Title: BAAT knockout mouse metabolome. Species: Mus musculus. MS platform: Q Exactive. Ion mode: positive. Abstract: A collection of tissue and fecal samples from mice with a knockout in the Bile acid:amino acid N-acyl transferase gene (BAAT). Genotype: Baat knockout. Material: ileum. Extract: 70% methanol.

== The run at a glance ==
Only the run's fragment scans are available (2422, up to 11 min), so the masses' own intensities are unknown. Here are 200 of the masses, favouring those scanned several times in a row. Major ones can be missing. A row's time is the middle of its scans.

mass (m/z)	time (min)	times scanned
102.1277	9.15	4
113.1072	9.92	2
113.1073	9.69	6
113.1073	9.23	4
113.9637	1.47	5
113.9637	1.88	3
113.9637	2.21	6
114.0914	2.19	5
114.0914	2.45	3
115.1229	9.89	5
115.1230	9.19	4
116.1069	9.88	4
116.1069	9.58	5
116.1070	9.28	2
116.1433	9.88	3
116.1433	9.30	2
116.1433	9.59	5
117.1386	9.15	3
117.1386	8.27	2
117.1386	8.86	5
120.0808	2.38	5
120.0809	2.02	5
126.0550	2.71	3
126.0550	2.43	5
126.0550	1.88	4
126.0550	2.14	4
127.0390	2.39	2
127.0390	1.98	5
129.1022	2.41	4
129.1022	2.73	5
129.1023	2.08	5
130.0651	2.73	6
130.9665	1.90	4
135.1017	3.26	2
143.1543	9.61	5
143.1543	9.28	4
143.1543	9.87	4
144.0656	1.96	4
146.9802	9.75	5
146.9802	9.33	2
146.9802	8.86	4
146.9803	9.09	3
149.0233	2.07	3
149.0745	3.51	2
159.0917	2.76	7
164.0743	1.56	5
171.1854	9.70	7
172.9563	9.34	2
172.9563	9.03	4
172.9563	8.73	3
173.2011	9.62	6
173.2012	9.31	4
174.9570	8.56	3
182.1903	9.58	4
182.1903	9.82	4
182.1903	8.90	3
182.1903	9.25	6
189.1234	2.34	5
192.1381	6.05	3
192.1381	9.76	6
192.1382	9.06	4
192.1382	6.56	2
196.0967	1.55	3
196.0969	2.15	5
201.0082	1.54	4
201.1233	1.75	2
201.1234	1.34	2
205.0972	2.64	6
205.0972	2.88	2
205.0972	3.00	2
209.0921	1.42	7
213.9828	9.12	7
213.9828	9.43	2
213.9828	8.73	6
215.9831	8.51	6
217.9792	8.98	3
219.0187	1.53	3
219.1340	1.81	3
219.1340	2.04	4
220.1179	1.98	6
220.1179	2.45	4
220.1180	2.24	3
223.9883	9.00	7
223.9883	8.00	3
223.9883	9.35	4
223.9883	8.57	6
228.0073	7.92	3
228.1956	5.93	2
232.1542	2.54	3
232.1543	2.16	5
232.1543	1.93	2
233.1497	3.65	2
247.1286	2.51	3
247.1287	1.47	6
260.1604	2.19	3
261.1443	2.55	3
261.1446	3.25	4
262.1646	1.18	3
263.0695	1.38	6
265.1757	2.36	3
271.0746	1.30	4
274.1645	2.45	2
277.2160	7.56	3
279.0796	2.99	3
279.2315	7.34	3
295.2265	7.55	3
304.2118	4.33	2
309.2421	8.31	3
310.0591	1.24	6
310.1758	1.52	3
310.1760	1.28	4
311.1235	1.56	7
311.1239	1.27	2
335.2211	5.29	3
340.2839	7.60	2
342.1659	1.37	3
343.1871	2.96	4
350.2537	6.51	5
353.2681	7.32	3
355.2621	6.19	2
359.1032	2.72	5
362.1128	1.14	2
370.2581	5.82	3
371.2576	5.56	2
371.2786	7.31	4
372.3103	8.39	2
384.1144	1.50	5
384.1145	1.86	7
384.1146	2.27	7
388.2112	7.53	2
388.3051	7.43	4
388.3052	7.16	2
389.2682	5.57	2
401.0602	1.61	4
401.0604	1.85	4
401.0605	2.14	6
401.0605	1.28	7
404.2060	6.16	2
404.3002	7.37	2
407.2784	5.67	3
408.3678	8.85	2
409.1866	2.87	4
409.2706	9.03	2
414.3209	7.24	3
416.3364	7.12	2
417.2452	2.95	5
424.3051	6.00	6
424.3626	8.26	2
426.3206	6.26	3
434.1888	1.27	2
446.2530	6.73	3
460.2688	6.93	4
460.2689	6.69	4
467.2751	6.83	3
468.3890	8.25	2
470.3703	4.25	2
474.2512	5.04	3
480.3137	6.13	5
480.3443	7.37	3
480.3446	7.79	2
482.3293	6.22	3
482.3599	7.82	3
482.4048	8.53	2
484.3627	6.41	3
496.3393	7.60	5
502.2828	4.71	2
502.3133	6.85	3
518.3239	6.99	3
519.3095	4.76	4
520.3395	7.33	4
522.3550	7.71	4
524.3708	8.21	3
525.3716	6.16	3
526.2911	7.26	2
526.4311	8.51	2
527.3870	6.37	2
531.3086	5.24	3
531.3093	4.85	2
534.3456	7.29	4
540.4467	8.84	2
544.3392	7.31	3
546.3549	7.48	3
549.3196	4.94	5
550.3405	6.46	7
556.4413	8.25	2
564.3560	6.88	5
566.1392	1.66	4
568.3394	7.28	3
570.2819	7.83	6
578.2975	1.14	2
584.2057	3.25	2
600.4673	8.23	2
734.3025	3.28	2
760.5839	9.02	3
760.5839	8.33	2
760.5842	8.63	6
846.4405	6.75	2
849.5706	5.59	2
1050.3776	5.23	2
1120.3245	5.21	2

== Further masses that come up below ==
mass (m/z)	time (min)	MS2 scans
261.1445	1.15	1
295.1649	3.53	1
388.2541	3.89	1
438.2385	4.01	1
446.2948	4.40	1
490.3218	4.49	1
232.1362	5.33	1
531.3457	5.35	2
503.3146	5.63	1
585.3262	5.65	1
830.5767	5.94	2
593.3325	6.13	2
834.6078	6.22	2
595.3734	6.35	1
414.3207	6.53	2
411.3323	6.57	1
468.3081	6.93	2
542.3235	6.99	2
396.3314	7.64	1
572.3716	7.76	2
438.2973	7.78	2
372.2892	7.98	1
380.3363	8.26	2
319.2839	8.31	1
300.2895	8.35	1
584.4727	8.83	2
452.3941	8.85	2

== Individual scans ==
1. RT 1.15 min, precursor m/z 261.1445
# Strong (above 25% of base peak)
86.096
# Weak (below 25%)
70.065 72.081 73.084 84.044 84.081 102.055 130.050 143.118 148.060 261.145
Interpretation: Level 2: Leu-Glu | C11H20N2O5 | [M+H]+ | CC(C)CC(N)C(=O)NC(CCC(=O)O)C(=O)O Regioisomers cannot be ruled out by MS2. Belongs to Organic acids and derivatives > Carboxylic acids and derivatives.
Fragment ions: 70.065 = C4H8N+ (loss of C7H13NO5); 72.081 = C4H10N+ (loss of C7H11NO5); 84.044 = C4H6NO+ (loss of C7H15NO4); 84.081 = C5H10N+ (loss of C6H11NO5); 86.096 = C5H12N+ (loss of C6H9NO5); 102.055 = C4H8NO2+ (loss of C7H13NO3); 130.050 = C5H8NO3+ (loss of C6H13NO2); 143.118 = C7H15N2O+ (loss of C4H6O4); 148.060 = C5H10NO4+ (loss of C6H11NO); 261.145 = C11H21N2O5+ (precursor)

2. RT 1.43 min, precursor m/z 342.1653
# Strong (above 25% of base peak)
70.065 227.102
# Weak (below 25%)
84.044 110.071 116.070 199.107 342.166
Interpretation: Likely Pro-Glu-Pro, O=C(O)CCC(NC(=O)C1CCCN1)C(=O)N1CCCC1C(=O)O or a close isomer (C15H23N3O6, [M+H]+). (p = 0.72). Class: Polypeptides.
Fragment ions: 70.065 = C4H8N+; 110.071 = C5H8N3+; 116.070 = C5H10NO2+; 199.107 = C9H15N2O3+ (loss of C6H9NO3); 227.102 = C10H15N2O4+ (loss of C5H9NO2); 342.166 = C15H24N3O6+ (precursor)

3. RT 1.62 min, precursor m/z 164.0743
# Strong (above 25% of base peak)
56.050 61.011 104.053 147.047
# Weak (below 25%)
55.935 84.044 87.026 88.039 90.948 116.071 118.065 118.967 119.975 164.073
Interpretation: [M+H]+, C6H13NO2S, COC(=O)C(N)CCSC, Methionine methyl ester [level 2]. (Organic acids and derivatives / Carboxylic acids and derivatives).
Fragment ions: 56.050 = C3H6N+ (loss of C3H8O2S); 61.011 = C2H5S+ (loss of C4H9NO2); 84.044 = C4H6NO+; 87.026 = C4H7S+ (loss of C2H7NO2); 88.039 = C3H6NO2+ (loss of C3H8S); 104.053 = C4H10NS+ (loss of C2H4O2); 116.071 = C5H10NO2+ (loss of CH4S); 147.047 = C6H11O2S+ (loss of NH3); 164.073 = C6H14NO2S+ (precursor)

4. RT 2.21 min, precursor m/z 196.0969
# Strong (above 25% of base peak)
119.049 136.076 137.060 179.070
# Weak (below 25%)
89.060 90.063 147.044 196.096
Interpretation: C10H13NO3, seen as [M+H]+. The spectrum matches Tyrosine methyl ester, O=C(OC)C(N)Cc1ccc(O)cc1 (MSI level 2). A positional isomer or stereoisomer could give the same spectrum. Compound class: Organic acids and derivatives > Carboxylic acids and derivatives.
Fragment ions: 119.049 = C8H7O+ (loss of C2H7NO2); 136.076 = C8H10NO+ tyrosine immonium; 137.060 = C8H9O2+ (loss of C2H5NO); 147.044 = C9H7O2+; 179.070 = C10H11O3+ (loss of NH3); 196.096 = C10H14NO3+ (precursor)

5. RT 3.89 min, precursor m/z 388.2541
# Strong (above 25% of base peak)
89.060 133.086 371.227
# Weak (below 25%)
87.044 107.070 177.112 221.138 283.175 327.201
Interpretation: C16H34O9, seen as [M+NH4]+; assigned to Octaethylene glycol, OCCOCCOCCOCCOCCOCCOCCOCCO. (p = 0.92). Class: Organooxygen compounds.
Structure candidates for C16H34O9 [M+NH4]+, most likely first: 0.92 Octaethylene glycol, OCCOCCOCCOCCOCCOCCOCCOCCO; 0.08 something else
Fragment ions: 87.044 = C4H7O2+; 89.060 = C4H9O2+; 133.086 = C6H13O3+; 177.112 = C8H17O4+; 371.227 = C16H35O9+ (loss of NH3)

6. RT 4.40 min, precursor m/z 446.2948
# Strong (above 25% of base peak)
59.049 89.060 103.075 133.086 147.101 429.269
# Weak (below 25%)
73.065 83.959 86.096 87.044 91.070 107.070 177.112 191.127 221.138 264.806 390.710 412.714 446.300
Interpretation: [M+NH4]+ of C19H40O10, probably nonaethylene glycol monomethyl ether, COCCOCCOCCOCCOCCOCCOCCOCCOCCO. (p = 0.74). Class: Organooxygen compounds.
Structure candidates for C19H40O10 [M+NH4]+, most likely first: 0.74 nonaethylene glycol monomethyl ether, COCCOCCOCCOCCOCCOCCOCCOCCOCCO; 0.26 something else
Fragment ions: 59.049 = C3H7O+; 89.060 = C4H9O2+; 103.075 = C5H11O2+; 133.086 = C6H13O3+; 147.101 = C7H15O3+; 177.112 = C8H17O4+; 191.127 = C9H19O4+; 429.269 = C19H41O10+ (loss of NH3); 446.300 = C19H44NO10+ (precursor)

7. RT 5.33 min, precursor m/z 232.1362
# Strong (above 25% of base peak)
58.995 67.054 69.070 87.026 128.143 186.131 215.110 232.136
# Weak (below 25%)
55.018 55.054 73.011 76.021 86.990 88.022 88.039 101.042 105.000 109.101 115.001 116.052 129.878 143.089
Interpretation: [M+H]+ of C11H21NO2S, probably 2-heptyl-1,3-thiazolidine-4-carboxylic acid, CCCCCCCC1NC(C(=O)O)CS1. (p = 0.71). Class: Carboxylic acids and derivatives.
Structure candidates for C11H21NO2S [M+H]+, most likely first: 0.71 2-heptyl-1,3-thiazolidine-4-carboxylic acid, CCCCCCCC1NC(C(=O)O)CS1; 0.03 2-heptan-3-yl-1,3-thiazolidine-4-carboxylic acid, CCCCC(CC)C1NC(C(=O)O)CS1; 0.26 something else
Fragment ions: 55.018 = C3H3O+ (loss of C8H19NOS); 55.054 = C4H7+ (loss of C7H15NO2S); 58.995 = C2H3S+ (loss of C9H19NO2); 67.054 = C5H7+ (loss of C6H15NO2S); 69.070 = C5H9+ (loss of C6H13NO2S); 73.011 = C3H5S+ (loss of C8H17NO2); 76.021 = C2H6NS+ (loss of C9H16O2); 86.990 = C3H3OS+ (loss of C8H19NO); 87.026 = C4H7S+ (loss of C7H15NO2); 88.022 = C3H6NS+ (loss of C8H16O2); 88.039 = C3H6NO2+ (loss of C8H16S); 101.042 = C5H9S+ (loss of C6H13NO2); 105.000 = C3H5O2S+ (loss of C8H17N); 109.101 = C8H13+ (loss of C3H9NO2S); 116.052 = C5H10NS+ (loss of C6H12O2); 128.143 = C8H18N+ (loss of C3H4O2S); 143.089 = C8H15S+ (loss of C3H7NO2); 186.131 = C10H20NS+ (loss of CH2O2); 215.110 = C11H19O2S+ (loss of NH3); 232.136 = C11H22NO2S+ (precursor)

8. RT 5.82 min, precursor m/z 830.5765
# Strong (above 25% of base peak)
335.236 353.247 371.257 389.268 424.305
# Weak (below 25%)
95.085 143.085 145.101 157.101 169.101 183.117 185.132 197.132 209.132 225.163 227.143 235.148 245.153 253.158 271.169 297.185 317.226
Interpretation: Likely 3-Dehydrocholic acid, CC(CCC(=O)O)C1CCC2C3C(O)CC4CC(=O)CCC4(C)C3CC(O)C12C or a close isomer (C24H38O5, [2M+NH4]+). (p = 0.76). Class: Steroids and steroid derivatives. This ion alone may not settle the call.
Fragment ions: 95.085 = C7H11+; 143.085 = C11H11+; 145.101 = C11H13+; 157.101 = C12H13+; 169.101 = C13H13+; 183.117 = C14H15+; 185.132 = C14H17+; 197.132 = C15H17+; 209.132 = C16H17+; 225.163 = C17H21+; 227.143 = C16H19O+; 235.148 = C18H19+; 245.153 = C16H21O2+; 253.158 = C18H21O+; 271.169 = C18H23O2+; 297.185 = C20H25O2+; 317.226 = C24H29+; 335.236 = C24H31O+; 353.247 = C24H33O2+; 371.257 = C24H35O3+; 389.268 = C24H37O4+; 424.305 = C24H42NO5+

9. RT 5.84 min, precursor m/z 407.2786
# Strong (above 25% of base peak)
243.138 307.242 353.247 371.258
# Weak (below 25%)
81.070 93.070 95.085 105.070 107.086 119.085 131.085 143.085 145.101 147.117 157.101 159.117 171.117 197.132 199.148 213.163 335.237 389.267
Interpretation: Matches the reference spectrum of 3-alpha-7-beta-12-keto. Formula C24H38O5, ion [M+H]+, structure CC(CCC(=O)O)C1CCC2C3C(O)CC4CC(O)CCC4(C)C3CC(=O)C12C. A positional isomer or stereoisomer could give the same spectrum. (Steroids and steroid derivatives).
Fragment ions: 81.070 = C6H9+; 93.070 = C7H9+; 95.085 = C7H11+; 105.070 = C8H9+; 107.086 = C8H11+; 119.085 = C9H11+; 131.085 = C10H11+; 143.085 = C11H11+; 145.101 = C11H13+; 147.117 = C11H15+; 157.101 = C12H13+; 159.117 = C12H15+; 171.117 = C13H15+; 197.132 = C15H17+; 199.148 = C15H19+; 213.163 = C16H21+ (loss of C8H18O5); 307.242 = C23H31+; 335.237 = C24H31O+; 353.247 = C24H33O2+ (loss of 3 H2O); 371.258 = C24H35O3+ (loss of 2 H2O); 389.267 = C24H37O4+ (loss of H2O)

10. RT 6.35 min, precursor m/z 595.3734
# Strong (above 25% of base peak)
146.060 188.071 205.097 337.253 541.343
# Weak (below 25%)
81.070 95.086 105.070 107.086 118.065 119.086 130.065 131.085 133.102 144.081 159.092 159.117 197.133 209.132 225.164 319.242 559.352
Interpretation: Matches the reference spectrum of Trp-CA. Formula C35H50N2O6, ion [M+H]+, structure CC(CCC(=O)NC(Cc1c[nH]c2ccccc12)C(=O)O)C1CCC2C3C(O)CC4CC(O)CCC4(C)C3CC(O)C12C.
Fragment ions: 81.070 = C6H9+; 95.086 = C7H11+; 105.070 = C8H9+; 107.086 = C8H11+; 118.065 = C8H8N+; 119.086 = C9H11+; 130.065 = C9H8N+ indolylmethyl (quinolinium); 131.085 = C10H11+; 133.102 = C10H13+; 144.081 = C10H10N+; 146.060 = C9H8NO+; 159.092 = C10H11N2+ tryptophan immonium; 159.117 = C12H15+; 188.071 = C11H10NO2+; 197.133 = C15H17+; 205.097 = C11H13N2O2+; 209.132 = C16H17+; 225.164 = C17H21+; 319.242 = C24H31+; 337.253 = C24H33O+; 541.343 = C35H45N2O3+ (loss of 3 H2O)

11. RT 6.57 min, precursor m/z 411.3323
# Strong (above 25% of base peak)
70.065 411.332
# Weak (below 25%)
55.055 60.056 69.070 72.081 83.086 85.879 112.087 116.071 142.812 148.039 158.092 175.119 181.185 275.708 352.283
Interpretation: Level 3: C22H42N4O3 | [M+H]+ | FA 16:1 amide of arginine or isomer. The chain is known only by its carbons and double bonds. Belongs to N-acyl amide.
Fragment ions: 55.055 = C4H7+; 69.070 = C5H9+; 70.065 = C4H8N+; 72.081 = C4H10N+; 83.086 = C6H11+; 112.087 = C5H10N3+; 116.071 = C5H10NO2+; 158.092 = C6H12N3O2+; 175.119 = C6H15N4O2+; 411.332 = C22H43N4O3+ (precursor)

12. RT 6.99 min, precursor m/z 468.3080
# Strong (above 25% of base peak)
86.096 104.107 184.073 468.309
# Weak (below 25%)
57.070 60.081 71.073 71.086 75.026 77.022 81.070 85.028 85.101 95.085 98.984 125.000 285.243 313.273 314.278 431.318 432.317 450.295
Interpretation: lysophosphatidylcholine; LPC 14:0; C22H46NO7P; [M+H]+. Branching and the place of the chain on the backbone are not determined.
Fragment ions: 57.070 = C4H9+; 60.081 = C3H10N+; 71.086 = C5H11+; 86.096 = C5H12N+; 98.984 = H4O4P+; 104.107 = C5H14NO+; 125.000 = C2H6O4P+; 184.073 = C5H15NO4P+; 468.309 = C22H47NO7P+ (precursor)

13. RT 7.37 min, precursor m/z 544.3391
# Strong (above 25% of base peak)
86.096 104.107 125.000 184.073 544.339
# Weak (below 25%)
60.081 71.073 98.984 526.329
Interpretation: LPC 20:4, C28H50NO7P, [M+H]+; lysophosphatidylcholine by its class-specific fragments.
Fragment ions: 60.081 = C3H10N+; 86.096 = C5H12N+; 104.107 = C5H14NO+; 125.000 = C2H6O4P+; 184.073 = C5H15NO4P+; 526.329 = C28H49NO6P+ (loss of H2O); 544.339 = C28H51NO7P+ (precursor)

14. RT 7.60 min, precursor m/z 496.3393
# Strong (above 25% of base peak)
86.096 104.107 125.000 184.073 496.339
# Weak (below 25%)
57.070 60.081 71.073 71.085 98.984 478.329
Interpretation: lysophosphatidylcholine; LPC 16:0; C24H50NO7P; [M+H]+.
Fragment ions: 60.081 = C3H10N+; 86.096 = C5H12N+; 104.107 = C5H14NO+; 125.000 = C2H6O4P+; 184.073 = C5H15NO4P+; 478.329 = C24H49NO6P+ (loss of H2O); 496.339 = C24H51NO7P+ (precursor)

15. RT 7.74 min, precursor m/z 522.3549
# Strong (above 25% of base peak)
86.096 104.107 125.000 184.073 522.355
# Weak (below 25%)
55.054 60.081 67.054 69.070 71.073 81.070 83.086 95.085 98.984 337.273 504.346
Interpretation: [M+H]+ of LPC 18:1, C26H52NO7P (rule-based lipid annotation).
Fragment ions: 60.081 = C3H10N+; 69.070 = C5H9+; 86.096 = C5H12N+; 104.107 = C5H14NO+; 125.000 = C2H6O4P+; 184.073 = C5H15NO4P+; 337.273 = C21H37O3+; 504.346 = C26H51NO6P+ (loss of H2O); 522.355 = C26H53NO7P+ (precursor)

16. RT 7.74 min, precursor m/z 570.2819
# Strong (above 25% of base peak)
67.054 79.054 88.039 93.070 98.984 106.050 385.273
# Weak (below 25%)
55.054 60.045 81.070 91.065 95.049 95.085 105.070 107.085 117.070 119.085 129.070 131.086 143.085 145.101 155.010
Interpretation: C28H44NO9P, [M+H]+: LPS 22:6 or an isomer (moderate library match). Compound class: lysophosphatidylserine.
Fragment ions: 93.070 = C7H9+; 95.085 = C7H11+; 98.984 = H4O4P+; 105.070 = C8H9+; 106.050 = C3H8NO3+; 107.085 = C8H11+; 117.070 = C9H9+; 119.085 = C9H11+; 129.070 = C10H9+; 131.086 = C10H11+; 143.085 = C11H11+; 145.101 = C11H13+; 155.010 = C3H8O5P+; 385.273 = C25H37O3+ (loss of C3H8NO6P)

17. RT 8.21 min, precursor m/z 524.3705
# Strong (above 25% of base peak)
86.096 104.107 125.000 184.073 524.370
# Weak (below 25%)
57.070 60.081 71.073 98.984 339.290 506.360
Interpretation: lysophosphatidylcholine; LPC 18:0; C26H54NO7P; [M+H]+. The spectrum gives chain length, not branching or attachment site.
Fragment ions: 57.070 = C4H9+; 60.081 = C3H10N+; 86.096 = C5H12N+; 98.984 = H4O4P+; 104.107 = C5H14NO+; 125.000 = C2H6O4P+; 184.073 = C5H15NO4P+; 506.360 = C26H53NO6P+ (loss of H2O); 524.370 = C26H55NO7P+ (precursor)

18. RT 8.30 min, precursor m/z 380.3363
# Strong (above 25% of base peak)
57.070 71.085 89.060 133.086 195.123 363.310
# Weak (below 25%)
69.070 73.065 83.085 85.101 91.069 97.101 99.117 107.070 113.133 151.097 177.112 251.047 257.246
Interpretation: Likely 3,6,9,12-Tetraoxatetracosan-1-ol, CCCCCCCCCCCCOCCOCCOCCOCCO or a close isomer (C20H42O5, [M+NH4]+). (p = 0.79). Class: Organooxygen compounds.
Fragment ions: 57.070 = C4H9+; 71.085 = C5H11+; 85.101 = C6H13+; 107.070 = C4H11O3+; 151.097 = C6H15O4+; 195.123 = C8H19O5+ (loss of C12H27N); 363.310 = C20H43O5+ (loss of NH3)

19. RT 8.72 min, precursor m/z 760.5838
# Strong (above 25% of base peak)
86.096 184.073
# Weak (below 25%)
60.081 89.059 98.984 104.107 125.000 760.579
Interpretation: Fragments are those of a phosphatidylcholine. Mass fits PC 34:1, C42H82NO8P, as [M+H]+. Only the total of carbons and double bonds is known.
Fragment ions: 60.081 = C3H10N+; 86.096 = C5H12N+; 125.000 = C2H6O4P+; 184.073 = C5H15NO4P+; 760.579 = C42H83NO8P+ (precursor)

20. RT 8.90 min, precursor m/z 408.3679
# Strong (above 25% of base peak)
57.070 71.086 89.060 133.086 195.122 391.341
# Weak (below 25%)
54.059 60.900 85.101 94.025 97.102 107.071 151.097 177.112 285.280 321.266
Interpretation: [M+NH4]+ of C22H46O5; a weak lead is 2-[2-[2-(2-tetradecoxyethoxy)ethoxy]ethoxy]ethanol, CCCCCCCCCCCCCCOCCOCCOCCOCCO or something close to it. (p = 0.69). Class: Organooxygen compounds.
Fragment ions: 57.070 = C4H9+; 71.086 = C5H11+; 85.101 = C6H13+; 107.071 = C4H11O3+; 151.097 = C6H15O4+; 195.122 = C8H19O5+; 391.341 = C22H47O5+ (loss of NH3)

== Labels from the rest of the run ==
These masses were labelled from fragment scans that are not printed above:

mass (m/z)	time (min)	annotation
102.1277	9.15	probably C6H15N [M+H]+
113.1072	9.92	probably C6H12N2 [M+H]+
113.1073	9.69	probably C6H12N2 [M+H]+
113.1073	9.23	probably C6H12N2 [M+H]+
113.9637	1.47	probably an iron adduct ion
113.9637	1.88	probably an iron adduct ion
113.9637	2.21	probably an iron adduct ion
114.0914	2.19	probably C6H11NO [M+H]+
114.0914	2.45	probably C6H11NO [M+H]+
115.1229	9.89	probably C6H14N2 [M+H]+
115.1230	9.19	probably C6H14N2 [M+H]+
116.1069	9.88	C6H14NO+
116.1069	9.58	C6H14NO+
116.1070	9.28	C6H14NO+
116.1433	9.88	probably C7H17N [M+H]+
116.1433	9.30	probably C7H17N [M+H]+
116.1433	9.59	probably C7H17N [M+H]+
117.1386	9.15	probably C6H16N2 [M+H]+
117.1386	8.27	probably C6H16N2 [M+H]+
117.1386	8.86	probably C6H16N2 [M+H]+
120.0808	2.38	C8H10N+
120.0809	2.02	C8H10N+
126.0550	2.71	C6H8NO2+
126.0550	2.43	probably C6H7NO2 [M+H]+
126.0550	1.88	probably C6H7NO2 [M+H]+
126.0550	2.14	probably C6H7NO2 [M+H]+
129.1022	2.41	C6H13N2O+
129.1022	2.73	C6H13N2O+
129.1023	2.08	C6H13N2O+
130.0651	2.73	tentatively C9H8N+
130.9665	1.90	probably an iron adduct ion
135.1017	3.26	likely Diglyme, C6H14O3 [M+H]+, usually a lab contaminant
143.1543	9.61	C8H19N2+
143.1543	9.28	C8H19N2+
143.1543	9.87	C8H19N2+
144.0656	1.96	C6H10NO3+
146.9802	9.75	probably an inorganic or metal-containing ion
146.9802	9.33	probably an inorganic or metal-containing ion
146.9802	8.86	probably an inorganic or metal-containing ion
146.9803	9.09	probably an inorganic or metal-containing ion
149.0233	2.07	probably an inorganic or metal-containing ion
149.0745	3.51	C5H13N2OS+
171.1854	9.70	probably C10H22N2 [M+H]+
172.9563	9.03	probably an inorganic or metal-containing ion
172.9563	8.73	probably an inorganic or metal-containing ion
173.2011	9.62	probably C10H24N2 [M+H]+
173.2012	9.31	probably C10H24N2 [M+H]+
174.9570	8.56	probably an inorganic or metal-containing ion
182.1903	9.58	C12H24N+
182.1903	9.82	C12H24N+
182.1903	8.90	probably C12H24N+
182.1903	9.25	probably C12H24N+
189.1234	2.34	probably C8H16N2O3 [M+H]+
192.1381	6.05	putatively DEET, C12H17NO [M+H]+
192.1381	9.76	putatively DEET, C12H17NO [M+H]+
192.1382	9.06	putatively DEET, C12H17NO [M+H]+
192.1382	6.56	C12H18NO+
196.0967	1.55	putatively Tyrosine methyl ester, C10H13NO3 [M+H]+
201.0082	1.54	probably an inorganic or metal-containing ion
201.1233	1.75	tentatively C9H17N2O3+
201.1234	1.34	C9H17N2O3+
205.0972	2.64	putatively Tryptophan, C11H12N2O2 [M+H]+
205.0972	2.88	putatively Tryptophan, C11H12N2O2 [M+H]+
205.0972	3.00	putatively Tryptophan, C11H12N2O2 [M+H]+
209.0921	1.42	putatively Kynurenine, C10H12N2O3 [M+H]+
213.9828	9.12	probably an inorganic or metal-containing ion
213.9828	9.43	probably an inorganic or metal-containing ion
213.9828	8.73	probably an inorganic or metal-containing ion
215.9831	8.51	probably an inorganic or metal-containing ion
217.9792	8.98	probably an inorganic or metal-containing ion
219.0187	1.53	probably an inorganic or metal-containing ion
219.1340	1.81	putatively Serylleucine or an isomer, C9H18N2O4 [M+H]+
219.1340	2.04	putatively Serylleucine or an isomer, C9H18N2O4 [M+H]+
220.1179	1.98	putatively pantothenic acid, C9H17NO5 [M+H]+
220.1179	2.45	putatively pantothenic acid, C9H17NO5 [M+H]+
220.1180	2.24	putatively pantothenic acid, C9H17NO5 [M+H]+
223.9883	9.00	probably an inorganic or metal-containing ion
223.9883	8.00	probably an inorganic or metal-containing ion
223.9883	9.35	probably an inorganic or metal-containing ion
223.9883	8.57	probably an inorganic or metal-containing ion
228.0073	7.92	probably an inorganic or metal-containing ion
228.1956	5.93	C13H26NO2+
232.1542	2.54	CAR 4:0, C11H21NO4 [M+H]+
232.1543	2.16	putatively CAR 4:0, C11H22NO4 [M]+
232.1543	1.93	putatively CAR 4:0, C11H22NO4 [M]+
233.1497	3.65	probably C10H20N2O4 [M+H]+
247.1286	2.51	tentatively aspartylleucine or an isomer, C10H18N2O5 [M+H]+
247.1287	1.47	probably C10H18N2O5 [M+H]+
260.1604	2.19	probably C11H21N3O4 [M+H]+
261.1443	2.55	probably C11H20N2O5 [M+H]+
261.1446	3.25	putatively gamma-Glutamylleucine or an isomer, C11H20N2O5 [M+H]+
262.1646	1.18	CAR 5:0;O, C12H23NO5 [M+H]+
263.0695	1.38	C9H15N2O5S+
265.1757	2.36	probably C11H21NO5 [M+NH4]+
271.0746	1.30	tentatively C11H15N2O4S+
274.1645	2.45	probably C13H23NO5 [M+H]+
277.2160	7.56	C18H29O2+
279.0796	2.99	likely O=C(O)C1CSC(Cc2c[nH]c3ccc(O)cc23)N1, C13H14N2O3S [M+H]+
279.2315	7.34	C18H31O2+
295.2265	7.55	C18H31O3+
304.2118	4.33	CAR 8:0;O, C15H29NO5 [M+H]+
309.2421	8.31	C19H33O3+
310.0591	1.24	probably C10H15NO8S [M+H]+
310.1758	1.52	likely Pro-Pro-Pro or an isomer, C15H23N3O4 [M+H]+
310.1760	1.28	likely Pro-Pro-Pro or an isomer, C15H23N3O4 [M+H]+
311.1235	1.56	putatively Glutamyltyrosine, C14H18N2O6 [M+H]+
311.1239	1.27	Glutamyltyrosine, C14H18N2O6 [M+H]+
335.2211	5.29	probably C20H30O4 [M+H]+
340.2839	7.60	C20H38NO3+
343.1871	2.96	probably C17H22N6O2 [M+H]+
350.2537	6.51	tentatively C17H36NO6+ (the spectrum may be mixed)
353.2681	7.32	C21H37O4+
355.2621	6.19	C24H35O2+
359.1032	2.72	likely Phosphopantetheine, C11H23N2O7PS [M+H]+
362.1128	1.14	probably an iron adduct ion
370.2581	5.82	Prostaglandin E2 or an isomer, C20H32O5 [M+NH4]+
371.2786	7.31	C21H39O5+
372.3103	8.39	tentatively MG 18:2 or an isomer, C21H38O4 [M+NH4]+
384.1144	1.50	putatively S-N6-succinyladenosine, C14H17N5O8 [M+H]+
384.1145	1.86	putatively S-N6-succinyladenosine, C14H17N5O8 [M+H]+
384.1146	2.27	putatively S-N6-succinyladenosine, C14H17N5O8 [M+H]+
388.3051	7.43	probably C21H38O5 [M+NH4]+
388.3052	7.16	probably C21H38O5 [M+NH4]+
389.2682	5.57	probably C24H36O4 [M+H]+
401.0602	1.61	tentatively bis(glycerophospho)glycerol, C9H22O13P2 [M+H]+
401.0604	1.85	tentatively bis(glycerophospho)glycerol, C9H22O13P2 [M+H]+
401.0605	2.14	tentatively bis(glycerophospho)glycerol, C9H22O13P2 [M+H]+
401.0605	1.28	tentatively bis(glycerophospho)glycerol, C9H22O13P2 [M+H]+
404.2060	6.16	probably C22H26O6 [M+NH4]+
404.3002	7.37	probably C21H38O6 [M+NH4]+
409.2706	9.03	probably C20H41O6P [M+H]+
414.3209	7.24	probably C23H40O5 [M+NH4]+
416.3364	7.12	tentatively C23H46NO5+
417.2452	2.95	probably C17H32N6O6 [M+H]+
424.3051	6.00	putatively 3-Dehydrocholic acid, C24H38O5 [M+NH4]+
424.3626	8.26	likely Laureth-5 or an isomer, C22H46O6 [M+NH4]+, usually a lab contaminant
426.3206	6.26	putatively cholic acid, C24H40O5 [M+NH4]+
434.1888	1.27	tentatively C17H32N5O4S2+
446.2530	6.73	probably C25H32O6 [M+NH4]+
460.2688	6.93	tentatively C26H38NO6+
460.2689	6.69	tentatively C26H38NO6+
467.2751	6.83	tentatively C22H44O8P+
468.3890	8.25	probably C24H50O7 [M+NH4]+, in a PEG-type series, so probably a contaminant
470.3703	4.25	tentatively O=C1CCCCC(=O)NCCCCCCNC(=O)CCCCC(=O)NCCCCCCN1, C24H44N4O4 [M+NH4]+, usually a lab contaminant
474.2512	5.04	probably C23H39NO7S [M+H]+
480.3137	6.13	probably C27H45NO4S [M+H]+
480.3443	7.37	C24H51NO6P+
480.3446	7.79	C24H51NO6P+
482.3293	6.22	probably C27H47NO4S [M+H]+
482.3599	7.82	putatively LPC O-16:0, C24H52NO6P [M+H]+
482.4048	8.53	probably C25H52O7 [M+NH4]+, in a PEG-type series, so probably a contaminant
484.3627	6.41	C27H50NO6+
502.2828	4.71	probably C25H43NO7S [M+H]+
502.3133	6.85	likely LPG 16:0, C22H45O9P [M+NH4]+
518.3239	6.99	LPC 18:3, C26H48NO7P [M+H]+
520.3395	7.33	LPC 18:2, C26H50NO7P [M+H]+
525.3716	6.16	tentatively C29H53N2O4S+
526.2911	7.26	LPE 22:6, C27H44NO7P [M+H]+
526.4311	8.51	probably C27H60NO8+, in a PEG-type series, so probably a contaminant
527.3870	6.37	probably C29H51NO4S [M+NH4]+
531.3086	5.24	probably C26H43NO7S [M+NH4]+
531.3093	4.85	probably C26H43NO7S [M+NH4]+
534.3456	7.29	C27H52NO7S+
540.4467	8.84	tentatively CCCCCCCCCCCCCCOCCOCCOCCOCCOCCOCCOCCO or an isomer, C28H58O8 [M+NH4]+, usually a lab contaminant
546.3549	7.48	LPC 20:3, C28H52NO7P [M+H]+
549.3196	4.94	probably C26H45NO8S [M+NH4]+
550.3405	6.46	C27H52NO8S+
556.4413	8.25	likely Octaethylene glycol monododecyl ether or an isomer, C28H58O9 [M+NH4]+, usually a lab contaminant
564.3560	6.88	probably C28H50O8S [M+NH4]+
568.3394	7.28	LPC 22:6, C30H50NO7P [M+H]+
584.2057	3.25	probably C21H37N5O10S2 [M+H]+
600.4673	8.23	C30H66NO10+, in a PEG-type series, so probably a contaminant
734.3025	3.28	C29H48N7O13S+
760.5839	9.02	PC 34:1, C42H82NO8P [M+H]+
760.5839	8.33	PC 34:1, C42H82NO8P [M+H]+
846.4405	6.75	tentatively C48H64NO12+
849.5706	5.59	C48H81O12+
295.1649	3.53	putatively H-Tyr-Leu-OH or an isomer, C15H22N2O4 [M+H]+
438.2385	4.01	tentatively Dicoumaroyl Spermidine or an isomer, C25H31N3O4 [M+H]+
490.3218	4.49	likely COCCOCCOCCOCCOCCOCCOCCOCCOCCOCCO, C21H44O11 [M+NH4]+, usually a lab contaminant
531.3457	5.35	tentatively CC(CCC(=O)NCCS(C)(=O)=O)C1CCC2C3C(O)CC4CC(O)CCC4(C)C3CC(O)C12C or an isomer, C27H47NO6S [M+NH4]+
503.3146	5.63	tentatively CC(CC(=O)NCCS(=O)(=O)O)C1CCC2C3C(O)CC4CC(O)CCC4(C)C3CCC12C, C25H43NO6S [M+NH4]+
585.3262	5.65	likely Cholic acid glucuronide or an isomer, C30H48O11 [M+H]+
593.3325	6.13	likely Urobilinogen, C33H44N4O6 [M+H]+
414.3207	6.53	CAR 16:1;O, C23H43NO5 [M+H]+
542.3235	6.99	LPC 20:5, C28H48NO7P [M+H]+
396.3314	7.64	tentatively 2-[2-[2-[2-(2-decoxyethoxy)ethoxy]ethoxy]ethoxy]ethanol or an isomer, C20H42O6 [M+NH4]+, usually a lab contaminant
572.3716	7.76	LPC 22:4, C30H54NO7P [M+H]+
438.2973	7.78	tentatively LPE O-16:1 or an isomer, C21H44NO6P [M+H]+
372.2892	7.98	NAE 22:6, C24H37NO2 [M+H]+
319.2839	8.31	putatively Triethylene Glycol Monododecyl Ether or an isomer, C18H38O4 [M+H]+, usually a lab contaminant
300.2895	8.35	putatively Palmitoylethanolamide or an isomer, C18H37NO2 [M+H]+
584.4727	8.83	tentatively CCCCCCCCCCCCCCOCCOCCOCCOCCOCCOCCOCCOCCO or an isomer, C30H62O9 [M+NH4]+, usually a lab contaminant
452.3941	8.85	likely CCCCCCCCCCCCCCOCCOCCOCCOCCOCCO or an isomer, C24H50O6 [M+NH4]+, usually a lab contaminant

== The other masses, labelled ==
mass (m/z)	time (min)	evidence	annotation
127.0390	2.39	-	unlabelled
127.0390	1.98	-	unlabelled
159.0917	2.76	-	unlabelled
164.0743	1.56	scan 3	putatively Methionine methyl ester, C6H13NO2S [M+H]+
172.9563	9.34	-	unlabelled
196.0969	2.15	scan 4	putatively Tyrosine methyl ester, C10H13NO3 [M+H]+
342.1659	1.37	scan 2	likely Pro-Glu-Pro or an isomer, C15H23N3O6 [M+H]+
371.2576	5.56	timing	probably [M+H-H2O]+ of the molecule that gives 389.2682 (C24H36O4)
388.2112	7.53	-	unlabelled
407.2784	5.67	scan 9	putatively 3-alpha-7-beta-12-keto, C24H38O5 [M+H]+
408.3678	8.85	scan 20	tentatively 2-[2-[2-(2-tetradecoxyethoxy)ethoxy]ethoxy]ethanol or an isomer, C22H46O5 [M+NH4]+, usually a lab contaminant
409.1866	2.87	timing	probably [2M+H]+ of the molecule that gives 205.0972 (putatively Tryptophan)
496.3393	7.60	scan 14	LPC 16:0, C24H50NO7P [M+H]+
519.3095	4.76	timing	probably [M+NH4]+ of the molecule that gives 502.2828 (C25H43NO7S)
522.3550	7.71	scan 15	LPC 18:1, C26H52NO7P [M+H]+
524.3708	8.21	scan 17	LPC 18:0, C26H54NO7P [M+H]+
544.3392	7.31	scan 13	LPC 20:4, C28H50NO7P [M+H]+
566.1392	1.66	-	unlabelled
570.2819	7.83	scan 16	tentatively LPS 22:6 or an isomer, C28H44NO9P [M+H]+
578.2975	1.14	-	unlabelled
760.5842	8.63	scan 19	PC 34:1, C42H82NO8P [M+H]+
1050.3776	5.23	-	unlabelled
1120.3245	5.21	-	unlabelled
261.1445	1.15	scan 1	putatively Leu-Glu or an isomer, C11H20N2O5 [M+H]+
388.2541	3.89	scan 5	Octaethylene glycol, C16H34O9 [M+NH4]+, usually a lab contaminant
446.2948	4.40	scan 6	likely nonaethylene glycol monomethyl ether, C19H40O10 [M+NH4]+, usually a lab contaminant
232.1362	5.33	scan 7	likely 2-heptyl-1,3-thiazolidine-4-carboxylic acid, C11H21NO2S [M+H]+
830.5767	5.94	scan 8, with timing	probably [2M+NH4]+ of the molecule that gives 424.3051 (putatively 3-Dehydrocholic acid)
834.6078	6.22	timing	probably [2M+NH4]+ of the molecule that gives 426.3206 (putatively cholic acid)
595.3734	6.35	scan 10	putatively Trp-CA, C35H50N2O6 [M+H]+
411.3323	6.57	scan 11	tentatively FA 16:1 amide of arginine or an isomer, C22H42N4O3 [M+H]+
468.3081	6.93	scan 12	LPC 14:0, C22H46NO7P [M+H]+
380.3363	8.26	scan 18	likely 3,6,9,12-Tetraoxatetracosan-1-ol or an isomer, C20H42O5 [M+NH4]+, usually a lab contaminant

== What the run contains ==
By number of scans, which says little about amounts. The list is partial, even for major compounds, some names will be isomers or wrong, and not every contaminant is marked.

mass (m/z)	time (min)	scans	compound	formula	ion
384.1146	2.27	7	putatively S-N6-succinyladenosine	C14H17N5O8	[M+H]+
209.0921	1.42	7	putatively Kynurenine	C10H12N2O3	[M+H]+
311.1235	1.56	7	putatively Glutamyltyrosine	C14H18N2O6	[M+H]+
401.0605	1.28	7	tentatively bis(glycerophospho)glycerol	C9H22O13P2	[M+H]+
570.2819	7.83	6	tentatively LPS 22:6 or an isomer	C28H44NO9P	[M+H]+
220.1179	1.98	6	putatively pantothenic acid	C9H17NO5	[M+H]+
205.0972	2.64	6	putatively Tryptophan	C11H12N2O2	[M+H]+
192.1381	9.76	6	putatively DEET	C12H17NO	[M+H]+
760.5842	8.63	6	PC 34:1	C42H82NO8P	[M+H]+
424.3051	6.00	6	putatively 3-Dehydrocholic acid	C24H38O5	[M+NH4]+
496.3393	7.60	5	LPC 16:0	C24H50NO7P	[M+H]+
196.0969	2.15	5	putatively Tyrosine methyl ester	C10H13NO3	[M+H]+
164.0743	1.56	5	putatively Methionine methyl ester	C6H13NO2S	[M+H]+
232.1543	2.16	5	putatively CAR 4:0	C11H22NO4	[M]+
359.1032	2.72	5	likely Phosphopantetheine	C11H23N2O7PS	[M+H]+
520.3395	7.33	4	LPC 18:2	C26H50NO7P	[M+H]+
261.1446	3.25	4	putatively gamma-Glutamylleucine or an isomer	C11H20N2O5	[M+H]+
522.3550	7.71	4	LPC 18:1	C26H52NO7P	[M+H]+
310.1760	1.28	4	likely Pro-Pro-Pro or an isomer	C15H23N3O4	[M+H]+
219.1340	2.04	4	putatively Serylleucine or an isomer	C9H18N2O4	[M+H]+
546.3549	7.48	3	LPC 20:3	C28H52NO7P	[M+H]+
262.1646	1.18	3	CAR 5:0;O	C12H23NO5	[M+H]+
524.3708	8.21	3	LPC 18:0	C26H54NO7P	[M+H]+
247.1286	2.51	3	tentatively aspartylleucine or an isomer	C10H18N2O5	[M+H]+
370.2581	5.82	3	Prostaglandin E2 or an isomer	C20H32O5	[M+NH4]+
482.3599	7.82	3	putatively LPC O-16:0	C24H52NO6P	[M+H]+
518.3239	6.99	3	LPC 18:3	C26H48NO7P	[M+H]+
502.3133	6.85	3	likely LPG 16:0	C22H45O9P	[M+NH4]+
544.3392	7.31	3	LPC 20:4	C28H50NO7P	[M+H]+
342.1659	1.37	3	likely Pro-Glu-Pro or an isomer	C15H23N3O6	[M+H]+
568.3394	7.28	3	LPC 22:6	C30H50NO7P	[M+H]+
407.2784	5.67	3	putatively 3-alpha-7-beta-12-keto	C24H38O5	[M+H]+
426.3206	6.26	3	putatively cholic acid	C24H40O5	[M+NH4]+
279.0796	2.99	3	likely O=C(O)C1CSC(Cc2c[nH]c3ccc(O)cc23)N1	C13H14N2O3S	[M+H]+
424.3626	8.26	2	likely Laureth-5 or an isomer, usually a lab contaminant	C22H46O6	[M+NH4]+
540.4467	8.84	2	tentatively CCCCCCCCCCCCCCOCCOCCOCCOCCOCCOCCOCCO or an isomer, usually a lab contaminant	C28H58O8	[M+NH4]+
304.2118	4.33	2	CAR 8:0;O	C15H29NO5	[M+H]+
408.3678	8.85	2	tentatively 2-[2-[2-(2-tetradecoxyethoxy)ethoxy]ethoxy]ethanol or an isomer, usually a lab contaminant	C22H46O5	[M+NH4]+
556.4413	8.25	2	likely Octaethylene glycol monododecyl ether or an isomer, usually a lab contaminant	C28H58O9	[M+NH4]+
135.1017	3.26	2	likely Diglyme, usually a lab contaminant	C6H14O3	[M+H]+
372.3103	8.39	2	tentatively MG 18:2 or an isomer	C21H38O4	[M+NH4]+
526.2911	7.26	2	LPE 22:6	C27H44NO7P	[M+H]+
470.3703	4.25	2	tentatively O=C1CCCCC(=O)NCCCCCCNC(=O)CCCCC(=O)NCCCCCCN1, usually a lab contaminant	C24H44N4O4	[M+NH4]+
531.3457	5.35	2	tentatively CC(CCC(=O)NCCS(C)(=O)=O)C1CCC2C3C(O)CC4CC(O)CCC4(C)C3CC(O)C12C or an isomer	C27H47NO6S	[M+NH4]+
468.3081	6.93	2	LPC 14:0	C22H46NO7P	[M+H]+
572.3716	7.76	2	LPC 22:4	C30H54NO7P	[M+H]+
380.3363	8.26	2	likely 3,6,9,12-Tetraoxatetracosan-1-ol or an isomer, usually a lab contaminant	C20H42O5	[M+NH4]+
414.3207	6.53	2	CAR 16:1;O	C23H43NO5	[M+H]+
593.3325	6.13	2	likely Urobilinogen	C33H44N4O6	[M+H]+
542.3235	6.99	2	LPC 20:5	C28H48NO7P	[M+H]+
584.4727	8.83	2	tentatively CCCCCCCCCCCCCCOCCOCCOCCOCCOCCOCCOCCOCCO or an isomer, usually a lab contaminant	C30H62O9	[M+NH4]+
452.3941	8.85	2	likely CCCCCCCCCCCCCCOCCOCCOCCOCCOCCO or an isomer, usually a lab contaminant	C24H50O6	[M+NH4]+
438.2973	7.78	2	tentatively LPE O-16:1 or an isomer	C21H44NO6P	[M+H]+
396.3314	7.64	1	tentatively 2-[2-[2-[2-(2-decoxyethoxy)ethoxy]ethoxy]ethoxy]ethanol or an isomer, usually a lab contaminant	C20H42O6	[M+NH4]+
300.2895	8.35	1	putatively Palmitoylethanolamide or an isomer	C18H37NO2	[M+H]+
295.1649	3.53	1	putatively H-Tyr-Leu-OH or an isomer	C15H22N2O4	[M+H]+
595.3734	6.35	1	putatively Trp-CA	C35H50N2O6	[M+H]+
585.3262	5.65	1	likely Cholic acid glucuronide or an isomer	C30H48O11	[M+H]+
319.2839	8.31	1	putatively Triethylene Glycol Monododecyl Ether or an isomer, usually a lab contaminant	C18H38O4	[M+H]+
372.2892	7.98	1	NAE 22:6	C24H37NO2	[M+H]+
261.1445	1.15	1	putatively Leu-Glu or an isomer	C11H20N2O5	[M+H]+
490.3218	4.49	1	likely COCCOCCOCCOCCOCCOCCOCCOCCOCCOCCO, usually a lab contaminant	C21H44O11	[M+NH4]+
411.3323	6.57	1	tentatively FA 16:1 amide of arginine or an isomer	C22H42N4O3	[M+H]+
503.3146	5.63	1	tentatively CC(CC(=O)NCCS(=O)(=O)O)C1CCC2C3C(O)CC4CC(O)CCC4(C)C3CCC12C	C25H43NO6S	[M+NH4]+
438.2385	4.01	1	tentatively Dicoumaroyl Spermidine or an isomer	C25H31N3O4	[M+H]+
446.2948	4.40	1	likely nonaethylene glycol monomethyl ether, usually a lab contaminant	C19H40O10	[M+NH4]+
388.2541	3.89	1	Octaethylene glycol, usually a lab contaminant	C16H34O9	[M+NH4]+
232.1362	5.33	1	likely 2-heptyl-1,3-thiazolidine-4-carboxylic acid	C11H21NO2S	[M+H]+